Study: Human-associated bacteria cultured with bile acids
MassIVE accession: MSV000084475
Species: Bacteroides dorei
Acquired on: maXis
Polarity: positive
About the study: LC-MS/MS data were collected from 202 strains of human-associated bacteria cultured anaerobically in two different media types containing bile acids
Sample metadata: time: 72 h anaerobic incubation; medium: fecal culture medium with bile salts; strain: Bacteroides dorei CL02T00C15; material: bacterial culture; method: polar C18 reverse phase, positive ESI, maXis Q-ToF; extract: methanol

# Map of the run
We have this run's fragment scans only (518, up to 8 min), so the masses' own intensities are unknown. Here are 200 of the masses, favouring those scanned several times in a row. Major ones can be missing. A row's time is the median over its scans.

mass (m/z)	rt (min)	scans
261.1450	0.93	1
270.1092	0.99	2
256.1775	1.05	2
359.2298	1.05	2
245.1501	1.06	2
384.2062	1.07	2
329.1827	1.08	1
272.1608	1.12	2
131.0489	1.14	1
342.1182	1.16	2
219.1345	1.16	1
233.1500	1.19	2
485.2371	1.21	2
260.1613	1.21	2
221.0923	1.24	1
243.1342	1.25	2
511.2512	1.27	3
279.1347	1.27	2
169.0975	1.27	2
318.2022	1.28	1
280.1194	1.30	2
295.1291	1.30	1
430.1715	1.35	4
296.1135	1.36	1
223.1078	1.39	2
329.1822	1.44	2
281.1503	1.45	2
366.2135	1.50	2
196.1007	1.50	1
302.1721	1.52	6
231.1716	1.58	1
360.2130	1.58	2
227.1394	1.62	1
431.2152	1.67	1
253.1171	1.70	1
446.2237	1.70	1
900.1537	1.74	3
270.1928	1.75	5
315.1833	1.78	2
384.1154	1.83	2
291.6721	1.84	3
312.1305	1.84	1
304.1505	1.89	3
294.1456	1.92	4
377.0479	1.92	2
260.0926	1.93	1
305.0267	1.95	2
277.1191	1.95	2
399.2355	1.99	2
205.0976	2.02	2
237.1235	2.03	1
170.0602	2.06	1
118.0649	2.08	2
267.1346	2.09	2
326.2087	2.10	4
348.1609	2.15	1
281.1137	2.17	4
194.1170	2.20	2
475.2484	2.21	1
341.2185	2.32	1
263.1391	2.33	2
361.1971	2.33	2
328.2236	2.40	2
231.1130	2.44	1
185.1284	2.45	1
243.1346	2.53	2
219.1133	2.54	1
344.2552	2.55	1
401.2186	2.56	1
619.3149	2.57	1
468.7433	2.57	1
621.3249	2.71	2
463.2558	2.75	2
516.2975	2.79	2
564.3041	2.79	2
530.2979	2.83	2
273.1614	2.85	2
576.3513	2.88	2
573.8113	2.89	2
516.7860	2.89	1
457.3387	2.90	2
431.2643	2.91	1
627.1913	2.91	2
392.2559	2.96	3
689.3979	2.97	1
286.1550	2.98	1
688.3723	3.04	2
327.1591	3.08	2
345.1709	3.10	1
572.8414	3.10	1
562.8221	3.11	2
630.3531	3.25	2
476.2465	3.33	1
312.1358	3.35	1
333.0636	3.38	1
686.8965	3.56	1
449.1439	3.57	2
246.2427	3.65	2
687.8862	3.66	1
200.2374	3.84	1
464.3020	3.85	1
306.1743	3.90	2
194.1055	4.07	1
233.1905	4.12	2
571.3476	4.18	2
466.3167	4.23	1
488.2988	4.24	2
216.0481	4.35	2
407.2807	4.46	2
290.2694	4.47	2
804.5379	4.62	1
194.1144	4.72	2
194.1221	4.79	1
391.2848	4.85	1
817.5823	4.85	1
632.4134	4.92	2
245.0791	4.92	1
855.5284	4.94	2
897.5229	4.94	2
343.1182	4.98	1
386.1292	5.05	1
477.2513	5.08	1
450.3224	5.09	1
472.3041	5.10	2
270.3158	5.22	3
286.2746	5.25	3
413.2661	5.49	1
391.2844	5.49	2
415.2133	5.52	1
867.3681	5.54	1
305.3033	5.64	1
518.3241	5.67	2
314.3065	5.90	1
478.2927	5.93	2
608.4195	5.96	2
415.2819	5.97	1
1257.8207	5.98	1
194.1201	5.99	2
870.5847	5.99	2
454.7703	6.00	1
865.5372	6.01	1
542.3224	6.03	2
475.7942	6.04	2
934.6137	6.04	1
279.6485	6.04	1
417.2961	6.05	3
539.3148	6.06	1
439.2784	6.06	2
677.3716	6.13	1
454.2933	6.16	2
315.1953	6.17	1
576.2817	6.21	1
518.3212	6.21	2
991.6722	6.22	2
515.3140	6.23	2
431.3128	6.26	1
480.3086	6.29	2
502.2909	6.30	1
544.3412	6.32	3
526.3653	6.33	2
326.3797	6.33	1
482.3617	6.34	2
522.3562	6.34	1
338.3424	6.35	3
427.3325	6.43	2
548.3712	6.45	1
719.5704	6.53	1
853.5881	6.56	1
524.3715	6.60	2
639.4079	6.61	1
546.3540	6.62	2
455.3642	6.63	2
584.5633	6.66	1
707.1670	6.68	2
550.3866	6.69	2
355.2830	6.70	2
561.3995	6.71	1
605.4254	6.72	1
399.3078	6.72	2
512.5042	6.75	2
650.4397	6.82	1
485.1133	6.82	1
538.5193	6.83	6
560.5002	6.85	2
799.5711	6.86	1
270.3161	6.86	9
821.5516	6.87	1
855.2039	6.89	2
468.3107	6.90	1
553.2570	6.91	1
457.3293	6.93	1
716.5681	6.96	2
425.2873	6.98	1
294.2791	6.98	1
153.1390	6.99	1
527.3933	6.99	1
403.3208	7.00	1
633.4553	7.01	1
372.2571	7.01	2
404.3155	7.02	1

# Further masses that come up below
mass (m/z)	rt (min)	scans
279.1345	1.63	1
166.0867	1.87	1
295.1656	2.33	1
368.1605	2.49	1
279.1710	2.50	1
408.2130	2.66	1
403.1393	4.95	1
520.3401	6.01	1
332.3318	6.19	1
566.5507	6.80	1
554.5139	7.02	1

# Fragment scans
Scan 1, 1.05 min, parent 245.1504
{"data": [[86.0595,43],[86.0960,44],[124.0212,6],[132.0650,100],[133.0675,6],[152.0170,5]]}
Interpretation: [M+H]+ of C11H20N2O4; a weak lead is CC(C)CC(N)C(=O)N1CC(O)CC1C(=O)O or something close to it.
Peaks: 86.0595 C4H8NO+; 86.0960 C5H12N+; 132.0650 C5H10NO3+

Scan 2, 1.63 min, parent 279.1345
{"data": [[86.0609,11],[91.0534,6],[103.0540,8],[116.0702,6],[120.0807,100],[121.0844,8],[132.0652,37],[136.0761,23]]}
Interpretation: [M+H]+ of C14H18N2O4; a weak lead is tyrosyl-proline, NC(Cc1ccc(O)cc1)C(=O)N1CCCC1C(=O)O or something close to it. Likely class: Carboxylic acids and derivatives.
Peaks: 86.0609 C4H8NO+; 91.0534 C7H7+; 103.0540 C8H7+; 116.0702 C5H10NO2+; 120.0807 C8H10N+; 132.0652 C5H10NO3+; 136.0761 C8H10NO+

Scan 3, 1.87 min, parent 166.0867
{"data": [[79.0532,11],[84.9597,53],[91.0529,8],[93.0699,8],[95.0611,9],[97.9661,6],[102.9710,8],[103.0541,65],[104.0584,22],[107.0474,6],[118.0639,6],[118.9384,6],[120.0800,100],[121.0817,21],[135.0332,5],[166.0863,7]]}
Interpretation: [M+H]+ of C9H11NO2, probably Phenylalanine, NC(Cc1ccccc1)C(=O)O. A better scan would help confirm this.
Structure candidates for C9H11NO2 [M+H]+, most likely first: Phenylalanine, NC(Cc1ccccc1)C(=O)O 0.81; not listed 0.19
Peaks: 79.0532 C6H7+ loss of C3H5NO2; 93.0699 C7H9+ loss of C2H3NO2; 103.0541 C8H7+ loss of CH5NO2; 120.0800 C8H10N+ phenylalanine immonium; 166.0863 C9H12NO2+ precursor

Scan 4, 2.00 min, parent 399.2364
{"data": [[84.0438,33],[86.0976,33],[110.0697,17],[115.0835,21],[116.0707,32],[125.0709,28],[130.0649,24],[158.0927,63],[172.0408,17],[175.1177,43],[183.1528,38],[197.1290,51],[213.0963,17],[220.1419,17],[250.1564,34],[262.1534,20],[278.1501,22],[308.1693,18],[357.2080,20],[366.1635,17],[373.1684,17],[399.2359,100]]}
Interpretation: Likely Pyroglutamylisoleucylarginine, CCC(C)C(NC(=O)C1CCC(=O)N1)C(=O)NC(CCCN=C(N)N)C(=O)O or a close isomer (C17H30N6O5, [M+H]+). A better scan would help confirm this.
Structure candidates for C17H30N6O5 [M+H]+, most likely first: CC(C)CC(NC(=O)C1CCC(=O)N1)C(=O)NC(CCCN=C(N)N)C(=O)O 0.07; Pyroglutamylisoleucylarginine, CCC(C)C(NC(=O)C1CCC(=O)N1)C(=O)NC(CCCN=C(N)N)C(=O)O 0.07; not listed 0.86
Peaks: 84.0438 C4H6NO+; 116.0707 C5H10NO2+; 125.0709 C6H9N2O+; 130.0649 C9H8N+; 158.0927 C6H12N3O2+; 175.1177 C6H15N4O2+; 197.1290 C10H17N2O2+; 278.1501 C14H20N3O3+; 399.2359 C17H31N6O5+ precursor

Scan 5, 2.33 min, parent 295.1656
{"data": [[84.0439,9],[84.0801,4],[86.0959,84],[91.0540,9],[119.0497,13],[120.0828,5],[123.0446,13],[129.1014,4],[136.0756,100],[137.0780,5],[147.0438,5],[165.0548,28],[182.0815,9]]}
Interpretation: [M+H]+ of C15H22N2O4; a weak lead is H-Leu-Tyr-OH, CC(C)CC(N)C(=O)NC(Cc1ccc(O)cc1)C(=O)O or something close to it.
Peaks: 84.0439 C4H6NO+; 84.0801 C5H10N+; 86.0959 C5H12N+; 91.0540 C7H7+; 119.0497 C8H7O+; 123.0446 C7H7O2+; 129.1014 C6H13N2O+; 136.0756 C8H10NO+; 147.0438 C9H7O2+; 165.0548 C9H9O3+; 182.0815 C9H12NO3+

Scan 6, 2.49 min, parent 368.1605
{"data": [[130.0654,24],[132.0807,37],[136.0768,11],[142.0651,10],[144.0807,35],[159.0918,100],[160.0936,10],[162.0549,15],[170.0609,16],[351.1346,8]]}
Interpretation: [M+H]+ of C20H21N3O4; a weak lead is Tryptophyltyrosine, NC(Cc1c[nH]c2ccccc12)C(=O)NC(Cc1ccc(O)cc1)C(=O)O or something close to it.
Peaks: 130.0654 C9H8N+; 132.0807 C9H10N+; 142.0651 C10H8N+; 144.0807 C10H10N+; 159.0918 C10H11N2+; 162.0549 C9H8NO2+; 170.0609 C11H8NO+; 351.1346 C20H19N2O4+ loss of NH3

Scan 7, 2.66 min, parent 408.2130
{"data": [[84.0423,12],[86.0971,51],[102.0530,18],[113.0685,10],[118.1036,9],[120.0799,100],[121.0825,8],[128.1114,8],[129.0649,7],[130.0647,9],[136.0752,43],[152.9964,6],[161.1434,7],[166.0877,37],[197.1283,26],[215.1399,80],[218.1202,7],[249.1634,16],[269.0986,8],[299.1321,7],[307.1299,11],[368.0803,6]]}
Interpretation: [M+H]+ of C20H29N3O6; a weak lead is Glu-Ile-Phe, CCC(C)C(NC(=O)C(N)CCC(=O)O)C(=O)NC(Cc1ccccc1)C(=O)O or something close to it.
Structure candidates for C20H29N3O6 [M+H]+, most likely first: Glu-Ile-Phe, CCC(C)C(NC(=O)C(N)CCC(=O)O)C(=O)NC(Cc1ccccc1)C(=O)O 0.13; Glu-Leu-Phe, CC(C)CC(NC(=O)C(N)CCC(=O)O)C(=O)NC(Cc1ccccc1)C(=O)O 0.03; not listed 0.84
Peaks: 86.0971 C5H12N+; 120.0799 C8H10N+; 129.0649 C5H9N2O2+; 130.0647 C9H8N+; 136.0752 C8H10NO+; 197.1283 C10H17N2O2+; 215.1399 C10H19N2O3+; 249.1634 C19H21+; 307.1299 C15H19N2O5+

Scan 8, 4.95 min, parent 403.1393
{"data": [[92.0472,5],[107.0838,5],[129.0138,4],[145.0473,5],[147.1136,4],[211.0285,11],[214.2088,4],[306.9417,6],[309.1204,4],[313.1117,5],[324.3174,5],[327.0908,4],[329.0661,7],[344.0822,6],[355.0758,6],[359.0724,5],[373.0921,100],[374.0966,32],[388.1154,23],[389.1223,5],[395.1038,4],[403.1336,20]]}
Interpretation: [M+H]+ of C21H22O8; a weak lead is Nobiletin, COc1ccc(-c2cc(=O)c3c(OC)c(OC)c(OC)c(OC)c3o2)cc1OC or something close to it.
Structure candidates for C21H22O8 [M+H]+, most likely first: Nobiletin, COc1ccc(-c2cc(=O)c3c(OC)c(OC)c(OC)c(OC)c3o2)cc1OC 0.14; COc1ccc(OC)c(-c2cc(=O)c3c(OC)c(OC)c(OC)c(OC)c3o2)c1 0.07; Hexamethylquercetagetin, COc1ccc(-c2oc3cc(OC)c(OC)c(OC)c3c(=O)c2OC)cc1OC 0.04; not listed 0.75
Peaks: 329.0661 C17H13O7+ loss of C4H10O; 373.0921 C19H17O8+ loss of C2H6; 388.1154 C20H20O8+•; 389.1223 C20H21O8+ loss of CH2; 403.1336 C21H23O8+ precursor

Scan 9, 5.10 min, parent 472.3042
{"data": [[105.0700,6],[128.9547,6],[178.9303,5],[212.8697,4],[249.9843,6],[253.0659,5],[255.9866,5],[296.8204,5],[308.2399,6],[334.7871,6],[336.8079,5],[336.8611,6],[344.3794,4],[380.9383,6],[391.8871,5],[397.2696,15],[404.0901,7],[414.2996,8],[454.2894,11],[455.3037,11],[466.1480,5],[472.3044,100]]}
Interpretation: [M+Na]+ of C26H43NO5; a weak lead is glycodeoxycholic acid, CC(CCC(=O)NCC(=O)O)C1CCC2C3CCC4CC(O)CCC4(C)C3CC(O)C12C or something close to it.

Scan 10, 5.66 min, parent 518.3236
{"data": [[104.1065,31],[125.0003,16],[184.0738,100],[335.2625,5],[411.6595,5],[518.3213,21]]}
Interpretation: Level 3: LPC 18:3 | C26H48NO7P | [M+H]+.
Peaks: 104.1065 C5H14NO+; 125.0003 C2H6O4P+; 184.0738 C5H15NO4P+; 518.3213 C26H49NO7P+ precursor

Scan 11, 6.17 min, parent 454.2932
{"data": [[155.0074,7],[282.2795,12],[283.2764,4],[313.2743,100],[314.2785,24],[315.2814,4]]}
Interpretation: Level 3: LPE 16:0 | C21H44NO7P | [M+H]+.
Peaks: 282.2795 C18H36NO+; 313.2743 C19H37O3+

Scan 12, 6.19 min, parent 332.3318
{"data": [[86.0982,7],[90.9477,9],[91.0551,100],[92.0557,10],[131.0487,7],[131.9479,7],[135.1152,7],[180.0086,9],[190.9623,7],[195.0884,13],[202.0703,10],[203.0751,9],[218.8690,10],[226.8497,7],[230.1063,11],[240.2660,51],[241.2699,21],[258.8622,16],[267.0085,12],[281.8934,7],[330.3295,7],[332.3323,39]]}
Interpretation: [M]+ of C23H42N; a weak lead is Benzyl-dimethyl-tetradecylammonium, CCCCCCCCCCCCCC[N+](C)(C)Cc1ccccc1 or something close to it. Some main peaks are unassigned, so the spectrum may be mixed.

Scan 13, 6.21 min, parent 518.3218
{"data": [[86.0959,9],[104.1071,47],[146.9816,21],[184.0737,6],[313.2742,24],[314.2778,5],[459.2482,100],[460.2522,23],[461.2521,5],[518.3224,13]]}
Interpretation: C24H50NO7P, [M+Na]+: LPC 16:0 or an isomer (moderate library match).
Peaks: 86.0959 C5H12N+; 104.1071 C5H14NO+; 146.9816 C2H5NaO4P+; 313.2742 C19H37O3+; 459.2482 C21H41NaO7P+ loss of C3H9N

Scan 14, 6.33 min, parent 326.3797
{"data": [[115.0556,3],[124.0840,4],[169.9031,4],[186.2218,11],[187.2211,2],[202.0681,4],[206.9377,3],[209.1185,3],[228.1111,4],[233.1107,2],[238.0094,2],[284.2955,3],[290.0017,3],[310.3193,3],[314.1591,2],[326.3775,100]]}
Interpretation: [M]+ of C22H48N; a weak lead is Didecyl-dimethylammonium, CCCCCCCCCC[N+](C)(C)CCCCCCCCCC or something close to it.

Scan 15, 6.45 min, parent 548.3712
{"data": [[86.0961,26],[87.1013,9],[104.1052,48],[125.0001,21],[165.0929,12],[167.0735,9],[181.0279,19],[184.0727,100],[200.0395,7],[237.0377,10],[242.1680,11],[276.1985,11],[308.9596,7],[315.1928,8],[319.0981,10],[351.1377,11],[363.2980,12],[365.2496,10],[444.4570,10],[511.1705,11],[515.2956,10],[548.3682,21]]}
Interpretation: Probably LPC 20:2, C28H54NO7P, as [M+H]+.
Peaks: 86.0961 C5H12N+; 125.0001 C2H6O4P+; 184.0727 C5H15NO4P+; 315.1928 C13H32O6P+; 548.3682 C28H55NO7P+ precursor

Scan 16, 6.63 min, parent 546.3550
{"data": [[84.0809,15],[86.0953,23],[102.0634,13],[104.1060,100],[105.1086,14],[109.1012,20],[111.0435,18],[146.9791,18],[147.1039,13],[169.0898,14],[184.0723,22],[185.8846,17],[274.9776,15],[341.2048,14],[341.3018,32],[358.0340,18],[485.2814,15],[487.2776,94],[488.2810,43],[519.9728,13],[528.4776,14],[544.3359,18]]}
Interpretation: Tentatively the lipid LPC 18:0 (C26H54NO7P, [M+Na]+).
Peaks: 84.0809 C5H10N+; 86.0953 C5H12N+; 104.1060 C5H14NO+; 109.1012 C8H13+; 111.0435 C6H7O2+; 147.1039 C10H13N+•; 487.2776 C23H45NaO7P+ loss of C3H9N

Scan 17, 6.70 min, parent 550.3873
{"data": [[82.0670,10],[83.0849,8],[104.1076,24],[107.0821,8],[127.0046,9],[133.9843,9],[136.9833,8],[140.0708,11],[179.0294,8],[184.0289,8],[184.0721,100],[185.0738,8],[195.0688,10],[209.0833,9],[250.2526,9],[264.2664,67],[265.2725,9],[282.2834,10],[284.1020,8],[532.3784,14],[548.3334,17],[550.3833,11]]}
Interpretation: LPC 20:1, C28H56NO7P, [M+H]+; lysophosphatidylcholine by its class-specific fragments.
Peaks: 83.0849 C6H11+; 104.1076 C5H14NO+; 140.0708 C7H10NO2+; 184.0721 C5H15NO4P+; 250.2526 C17H32N+; 532.3784 C28H55NO6P+ loss of H2O; 550.3833 C28H57NO7P+ precursor

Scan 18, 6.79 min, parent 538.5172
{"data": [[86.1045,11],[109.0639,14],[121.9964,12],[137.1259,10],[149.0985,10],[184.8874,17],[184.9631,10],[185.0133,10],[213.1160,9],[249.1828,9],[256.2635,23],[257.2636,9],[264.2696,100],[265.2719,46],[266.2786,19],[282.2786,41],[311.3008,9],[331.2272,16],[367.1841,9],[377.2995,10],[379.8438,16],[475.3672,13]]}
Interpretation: Lipid: Cer 18:1;O2/16:0 (C34H67NO3, [M+H]+). Double-bond positions are not determined.
Peaks: 109.0639 C7H9O+; 256.2635 C16H34NO+; 264.2696 C18H34N+; 282.2786 C18H36NO+

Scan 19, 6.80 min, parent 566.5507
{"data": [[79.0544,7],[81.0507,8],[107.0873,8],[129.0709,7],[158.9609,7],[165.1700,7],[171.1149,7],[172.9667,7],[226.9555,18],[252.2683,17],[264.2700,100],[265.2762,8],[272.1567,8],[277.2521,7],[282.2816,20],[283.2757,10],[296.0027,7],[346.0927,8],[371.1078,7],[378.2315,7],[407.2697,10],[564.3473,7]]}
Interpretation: Cer 18:1;O2/18:0, C36H71NO3, [M+H]+; ceramide by its class-specific fragments.
Peaks: 79.0544 C6H7+; 252.2683 C17H34N+; 264.2700 C18H34N+; 277.2521 C19H33O+

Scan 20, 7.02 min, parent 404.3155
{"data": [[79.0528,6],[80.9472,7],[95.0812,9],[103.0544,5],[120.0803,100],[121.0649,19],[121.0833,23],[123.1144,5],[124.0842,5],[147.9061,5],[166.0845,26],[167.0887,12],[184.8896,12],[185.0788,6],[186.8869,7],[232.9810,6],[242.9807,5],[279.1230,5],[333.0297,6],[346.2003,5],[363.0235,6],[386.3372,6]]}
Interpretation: [M+H]+ of C25H41NO3; a weak lead is Phe-C16:0, CCCCCCCCCCCCCCCC(=O)NC(Cc1ccccc1)C(=O)O or something close to it. Likely class: Carboxylic acids and derivatives.
Structure candidates for C25H41NO3 [M+H]+, most likely first: Phe-C16:0, CCCCCCCCCCCCCCCC(=O)NC(Cc1ccccc1)C(=O)O 0.45; PABA-C18:0, CCCCCCCCCCCCCCCCCC(=O)Nc1ccc(C(=O)O)cc1 0.07; not listed 0.48
Peaks: 103.0544 C8H7+; 120.0803 C8H10N+; 121.0649 C8H9O+

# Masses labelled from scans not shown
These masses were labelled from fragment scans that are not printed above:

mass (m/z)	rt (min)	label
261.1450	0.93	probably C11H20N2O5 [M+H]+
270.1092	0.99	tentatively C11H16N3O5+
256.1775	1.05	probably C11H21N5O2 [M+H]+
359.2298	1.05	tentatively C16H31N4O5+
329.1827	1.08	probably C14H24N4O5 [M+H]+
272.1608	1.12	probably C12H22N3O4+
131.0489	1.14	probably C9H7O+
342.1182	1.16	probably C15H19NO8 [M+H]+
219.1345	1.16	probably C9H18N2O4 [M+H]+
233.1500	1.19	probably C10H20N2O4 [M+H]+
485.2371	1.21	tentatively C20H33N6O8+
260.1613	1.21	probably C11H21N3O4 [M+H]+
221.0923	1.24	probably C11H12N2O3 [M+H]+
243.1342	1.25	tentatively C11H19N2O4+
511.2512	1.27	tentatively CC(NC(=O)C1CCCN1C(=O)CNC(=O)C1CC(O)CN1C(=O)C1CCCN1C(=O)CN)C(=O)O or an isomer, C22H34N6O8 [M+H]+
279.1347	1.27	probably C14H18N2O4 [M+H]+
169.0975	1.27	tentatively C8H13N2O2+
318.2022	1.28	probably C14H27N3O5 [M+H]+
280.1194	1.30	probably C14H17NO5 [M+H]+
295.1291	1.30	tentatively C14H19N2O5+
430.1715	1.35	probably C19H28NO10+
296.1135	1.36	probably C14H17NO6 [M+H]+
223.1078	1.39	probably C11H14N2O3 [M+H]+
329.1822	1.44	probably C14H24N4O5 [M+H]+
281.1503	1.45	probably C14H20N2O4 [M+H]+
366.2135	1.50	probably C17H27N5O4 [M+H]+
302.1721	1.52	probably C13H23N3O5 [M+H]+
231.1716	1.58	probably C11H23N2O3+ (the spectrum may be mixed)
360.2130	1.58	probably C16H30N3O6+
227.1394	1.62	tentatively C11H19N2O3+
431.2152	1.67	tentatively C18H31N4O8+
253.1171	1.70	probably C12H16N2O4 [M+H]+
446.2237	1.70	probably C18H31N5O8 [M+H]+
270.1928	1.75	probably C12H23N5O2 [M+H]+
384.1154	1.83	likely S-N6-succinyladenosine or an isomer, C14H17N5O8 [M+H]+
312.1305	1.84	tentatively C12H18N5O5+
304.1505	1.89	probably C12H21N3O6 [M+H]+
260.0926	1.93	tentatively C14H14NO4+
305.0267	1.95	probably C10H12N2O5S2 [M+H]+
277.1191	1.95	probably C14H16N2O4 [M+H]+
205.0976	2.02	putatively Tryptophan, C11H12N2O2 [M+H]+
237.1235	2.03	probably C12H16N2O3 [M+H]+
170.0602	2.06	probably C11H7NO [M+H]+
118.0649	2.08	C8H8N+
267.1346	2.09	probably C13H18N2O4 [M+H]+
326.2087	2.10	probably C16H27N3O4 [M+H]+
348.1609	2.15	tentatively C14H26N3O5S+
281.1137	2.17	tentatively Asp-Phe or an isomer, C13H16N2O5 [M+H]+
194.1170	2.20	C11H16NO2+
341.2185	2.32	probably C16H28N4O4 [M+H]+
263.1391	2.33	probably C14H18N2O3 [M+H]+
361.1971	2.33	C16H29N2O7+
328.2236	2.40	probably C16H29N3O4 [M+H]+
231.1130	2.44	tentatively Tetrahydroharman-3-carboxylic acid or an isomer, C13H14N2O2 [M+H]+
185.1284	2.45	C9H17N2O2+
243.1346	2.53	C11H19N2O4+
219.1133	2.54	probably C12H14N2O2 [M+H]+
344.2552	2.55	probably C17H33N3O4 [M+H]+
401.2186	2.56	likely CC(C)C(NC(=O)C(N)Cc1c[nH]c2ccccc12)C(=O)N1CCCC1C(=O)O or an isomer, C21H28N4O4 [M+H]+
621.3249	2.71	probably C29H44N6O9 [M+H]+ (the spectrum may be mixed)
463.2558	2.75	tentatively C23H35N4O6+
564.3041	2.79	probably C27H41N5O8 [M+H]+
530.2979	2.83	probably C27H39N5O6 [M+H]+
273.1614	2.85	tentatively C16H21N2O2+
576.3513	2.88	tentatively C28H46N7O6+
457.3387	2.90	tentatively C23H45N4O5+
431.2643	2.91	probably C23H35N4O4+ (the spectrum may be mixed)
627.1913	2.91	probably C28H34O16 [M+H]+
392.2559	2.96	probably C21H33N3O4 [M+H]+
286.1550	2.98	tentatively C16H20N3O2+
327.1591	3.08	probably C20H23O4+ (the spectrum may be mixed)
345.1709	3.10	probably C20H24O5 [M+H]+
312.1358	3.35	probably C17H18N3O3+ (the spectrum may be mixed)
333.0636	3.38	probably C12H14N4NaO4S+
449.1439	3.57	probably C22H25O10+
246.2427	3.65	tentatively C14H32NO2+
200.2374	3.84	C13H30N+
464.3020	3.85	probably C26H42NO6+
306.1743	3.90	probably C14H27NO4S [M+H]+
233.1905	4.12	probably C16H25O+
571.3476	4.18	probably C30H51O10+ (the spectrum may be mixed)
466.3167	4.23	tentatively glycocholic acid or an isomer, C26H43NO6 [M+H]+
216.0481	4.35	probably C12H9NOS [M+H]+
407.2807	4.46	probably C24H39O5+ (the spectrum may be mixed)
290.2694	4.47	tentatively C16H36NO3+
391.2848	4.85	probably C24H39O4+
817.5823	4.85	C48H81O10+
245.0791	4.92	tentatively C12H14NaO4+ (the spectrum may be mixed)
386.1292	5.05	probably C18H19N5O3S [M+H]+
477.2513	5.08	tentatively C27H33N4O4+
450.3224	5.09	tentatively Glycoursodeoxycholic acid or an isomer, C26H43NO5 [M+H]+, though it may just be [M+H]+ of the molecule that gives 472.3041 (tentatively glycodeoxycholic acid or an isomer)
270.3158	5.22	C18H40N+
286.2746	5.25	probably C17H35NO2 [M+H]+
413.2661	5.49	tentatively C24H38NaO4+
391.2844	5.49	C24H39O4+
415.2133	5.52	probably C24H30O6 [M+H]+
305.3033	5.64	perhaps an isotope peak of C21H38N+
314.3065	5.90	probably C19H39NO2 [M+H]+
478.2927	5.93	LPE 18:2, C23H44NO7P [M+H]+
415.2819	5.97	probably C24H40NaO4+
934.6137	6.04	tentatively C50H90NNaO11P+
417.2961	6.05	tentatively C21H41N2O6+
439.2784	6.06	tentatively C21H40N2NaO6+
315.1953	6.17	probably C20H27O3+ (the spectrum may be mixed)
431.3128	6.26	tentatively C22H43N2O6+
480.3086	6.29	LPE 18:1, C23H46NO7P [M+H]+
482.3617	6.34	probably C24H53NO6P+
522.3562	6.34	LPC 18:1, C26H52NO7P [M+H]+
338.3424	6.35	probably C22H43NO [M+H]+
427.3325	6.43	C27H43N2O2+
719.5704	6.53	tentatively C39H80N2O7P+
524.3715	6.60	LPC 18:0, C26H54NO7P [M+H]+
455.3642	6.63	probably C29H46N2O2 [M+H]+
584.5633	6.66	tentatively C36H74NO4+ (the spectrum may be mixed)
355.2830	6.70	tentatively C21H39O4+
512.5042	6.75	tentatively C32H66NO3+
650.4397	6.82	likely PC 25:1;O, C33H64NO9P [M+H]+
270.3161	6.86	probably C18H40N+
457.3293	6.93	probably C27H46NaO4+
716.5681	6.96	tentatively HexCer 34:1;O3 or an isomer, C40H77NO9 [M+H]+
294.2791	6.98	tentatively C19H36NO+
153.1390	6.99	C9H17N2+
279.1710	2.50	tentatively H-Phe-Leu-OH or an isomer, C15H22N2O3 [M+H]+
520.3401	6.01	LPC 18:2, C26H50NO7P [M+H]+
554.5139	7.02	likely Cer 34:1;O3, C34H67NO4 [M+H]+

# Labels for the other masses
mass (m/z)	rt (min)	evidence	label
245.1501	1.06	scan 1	tentatively CC(C)CC(N)C(=O)N1CC(O)CC1C(=O)O or an isomer, C11H20N2O4 [M+H]+
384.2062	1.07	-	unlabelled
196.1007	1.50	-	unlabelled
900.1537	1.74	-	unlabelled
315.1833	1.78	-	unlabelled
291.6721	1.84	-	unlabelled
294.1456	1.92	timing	probably [M+NH4]+ of the molecule that gives 277.1191 (C14H16N2O4)
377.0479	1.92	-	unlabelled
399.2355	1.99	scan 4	likely Pyroglutamylisoleucylarginine or an isomer, C17H30N6O5 [M+H]+
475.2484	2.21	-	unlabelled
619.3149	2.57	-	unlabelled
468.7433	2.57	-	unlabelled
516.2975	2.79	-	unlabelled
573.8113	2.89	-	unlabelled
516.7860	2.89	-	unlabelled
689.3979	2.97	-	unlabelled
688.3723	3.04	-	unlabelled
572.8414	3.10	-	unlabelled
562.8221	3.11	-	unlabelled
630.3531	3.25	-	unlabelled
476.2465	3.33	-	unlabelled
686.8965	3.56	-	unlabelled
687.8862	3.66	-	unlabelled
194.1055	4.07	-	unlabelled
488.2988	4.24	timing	probably [M+Na]+ of the molecule that gives 466.3167 (tentatively glycocholic acid or an isomer)
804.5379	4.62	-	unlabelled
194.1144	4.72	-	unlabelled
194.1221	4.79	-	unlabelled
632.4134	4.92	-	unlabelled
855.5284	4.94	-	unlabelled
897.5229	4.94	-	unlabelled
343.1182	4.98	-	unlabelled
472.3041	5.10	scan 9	tentatively glycodeoxycholic acid or an isomer, C26H43NO5 [M+Na]+
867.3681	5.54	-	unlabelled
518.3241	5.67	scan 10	LPC 18:3, C26H48NO7P [M+H]+
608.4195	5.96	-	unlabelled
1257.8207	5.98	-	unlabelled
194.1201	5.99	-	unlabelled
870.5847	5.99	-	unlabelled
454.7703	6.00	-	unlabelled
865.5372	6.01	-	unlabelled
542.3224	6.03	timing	probably [M+Na]+ of the molecule that gives 520.3401 (LPC 18:2)
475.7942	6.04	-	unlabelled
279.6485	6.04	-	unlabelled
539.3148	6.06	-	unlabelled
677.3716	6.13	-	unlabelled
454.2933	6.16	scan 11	LPE 16:0, C21H44NO7P [M+H]+
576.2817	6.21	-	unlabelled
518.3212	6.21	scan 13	tentatively LPC 16:0 or an isomer, C24H50NO7P [M+Na]+
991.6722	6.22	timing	probably [2M+H]+ of the molecule that gives 518.3212 (tentatively LPC 16:0 or an isomer)
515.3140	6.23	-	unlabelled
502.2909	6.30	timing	probably [M+Na]+ of the molecule that gives 480.3086 (LPE 18:1)
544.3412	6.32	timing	probably [M+Na]+ of the molecule that gives 522.3562 (LPC 18:1)
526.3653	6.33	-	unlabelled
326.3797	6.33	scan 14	tentatively Didecyl-dimethylammonium or an isomer, C22H48N [M]+, usually a lab contaminant
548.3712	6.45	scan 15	likely LPC 20:2, C28H54NO7P [M+H]+
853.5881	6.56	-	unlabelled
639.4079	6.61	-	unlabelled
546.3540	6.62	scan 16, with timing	probably [M+Na]+ of the molecule that gives 524.3715 (LPC 18:0)
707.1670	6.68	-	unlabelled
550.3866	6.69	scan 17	LPC 20:1, C28H56NO7P [M+H]+
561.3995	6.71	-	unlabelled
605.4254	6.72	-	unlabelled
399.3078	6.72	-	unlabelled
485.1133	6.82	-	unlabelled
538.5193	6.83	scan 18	Cer 18:1;O2/16:0, C34H67NO3 [M+H]+
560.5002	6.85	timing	probably [M+Na]+ of the molecule that gives 538.5193 (Cer 18:1;O2/16:0)
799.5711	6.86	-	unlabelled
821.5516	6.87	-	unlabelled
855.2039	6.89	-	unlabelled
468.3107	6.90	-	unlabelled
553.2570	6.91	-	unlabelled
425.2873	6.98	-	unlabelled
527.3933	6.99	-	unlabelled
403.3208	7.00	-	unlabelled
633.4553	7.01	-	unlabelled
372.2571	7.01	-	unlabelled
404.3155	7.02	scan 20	tentatively Phe-C16:0 or an isomer, C25H41NO3 [M+H]+
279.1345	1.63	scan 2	tentatively tyrosyl-proline or an isomer, C14H18N2O4 [M+H]+
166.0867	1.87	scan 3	likely Phenylalanine, C9H11NO2 [M+H]+
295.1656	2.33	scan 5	tentatively H-Leu-Tyr-OH or an isomer, C15H22N2O4 [M+H]+
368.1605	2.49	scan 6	tentatively Tryptophyltyrosine or an isomer, C20H21N3O4 [M+H]+
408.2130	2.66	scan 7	tentatively Glu-Ile-Phe or an isomer, C20H29N3O6 [M+H]+
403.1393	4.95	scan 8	tentatively Nobiletin or an isomer, C21H22O8 [M+H]+
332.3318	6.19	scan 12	tentatively Benzyl-dimethyl-tetradecylammonium or an isomer, C23H42N [M]+ (the spectrum may be mixed), usually a lab contaminant
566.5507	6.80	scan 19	Cer 18:1;O2/18:0, C36H71NO3 [M+H]+

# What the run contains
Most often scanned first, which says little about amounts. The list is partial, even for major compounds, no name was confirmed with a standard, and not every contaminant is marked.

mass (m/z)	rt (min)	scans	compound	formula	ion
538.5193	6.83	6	Cer 18:1;O2/16:0	C34H67NO3	[M+H]+
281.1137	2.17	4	tentatively Asp-Phe or an isomer	C13H16N2O5	[M+H]+
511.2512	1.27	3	tentatively CC(NC(=O)C1CCCN1C(=O)CNC(=O)C1CC(O)CN1C(=O)C1CCCN1C(=O)CN)C(=O)O or an isomer	C22H34N6O8	[M+H]+
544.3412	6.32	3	LPC 18:1	C26H52NO7P	probably [M+Na]+
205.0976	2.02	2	putatively Tryptophan	C11H12N2O2	[M+H]+
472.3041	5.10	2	tentatively glycodeoxycholic acid or an isomer	C26H43NO5	[M+Na]+
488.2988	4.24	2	tentatively glycocholic acid or an isomer	C26H43NO6	probably [M+Na]+
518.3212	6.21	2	tentatively LPC 16:0 or an isomer	C24H50NO7P	[M+Na]+
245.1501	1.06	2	tentatively CC(C)CC(N)C(=O)N1CC(O)CC1C(=O)O or an isomer	C11H20N2O4	[M+H]+
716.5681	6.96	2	tentatively HexCer 34:1;O3 or an isomer	C40H77NO9	[M+H]+
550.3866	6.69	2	LPC 20:1	C28H56NO7P	[M+H]+
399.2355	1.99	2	likely Pyroglutamylisoleucylarginine or an isomer	C17H30N6O5	[M+H]+
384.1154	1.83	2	likely S-N6-succinyladenosine or an isomer	C14H17N5O8	[M+H]+
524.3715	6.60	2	LPC 18:0	C26H54NO7P	[M+H]+
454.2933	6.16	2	LPE 16:0	C21H44NO7P	[M+H]+
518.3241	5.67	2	LPC 18:3	C26H48NO7P	[M+H]+
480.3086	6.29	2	LPE 18:1	C23H46NO7P	[M+H]+
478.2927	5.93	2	LPE 18:2	C23H44NO7P	[M+H]+
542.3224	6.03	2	LPC 18:2	C26H50NO7P	probably [M+Na]+
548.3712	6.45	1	likely LPC 20:2	C28H54NO7P	[M+H]+
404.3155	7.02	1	tentatively Phe-C16:0 or an isomer	C25H41NO3	[M+H]+
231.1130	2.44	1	tentatively Tetrahydroharman-3-carboxylic acid or an isomer	C13H14N2O2	[M+H]+
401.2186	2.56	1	likely CC(C)C(NC(=O)C(N)Cc1c[nH]c2ccccc12)C(=O)N1CCCC1C(=O)O or an isomer	C21H28N4O4	[M+H]+
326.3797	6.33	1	tentatively Didecyl-dimethylammonium or an isomer, usually a lab contaminant	C22H48N	[M]+
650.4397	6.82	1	likely PC 25:1;O	C33H64NO9P	[M+H]+
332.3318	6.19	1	tentatively Benzyl-dimethyl-tetradecylammonium or an isomer (the spectrum may be mixed), usually a lab contaminant	C23H42N	[M]+
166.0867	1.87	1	likely Phenylalanine	C9H11NO2	[M+H]+
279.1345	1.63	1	tentatively tyrosyl-proline or an isomer	C14H18N2O4	[M+H]+
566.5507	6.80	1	Cer 18:1;O2/18:0	C36H71NO3	[M+H]+
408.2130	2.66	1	tentatively Glu-Ile-Phe or an isomer	C20H29N3O6	[M+H]+
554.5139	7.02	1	likely Cer 34:1;O3	C34H67NO4	[M+H]+
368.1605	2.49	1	tentatively Tryptophyltyrosine or an isomer	C20H21N3O4	[M+H]+
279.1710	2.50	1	tentatively H-Phe-Leu-OH or an isomer	C15H22N2O3	[M+H]+
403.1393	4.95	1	tentatively Nobiletin or an isomer	C21H22O8	[M+H]+
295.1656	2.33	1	tentatively H-Leu-Tyr-OH or an isomer	C15H22N2O4	[M+H]+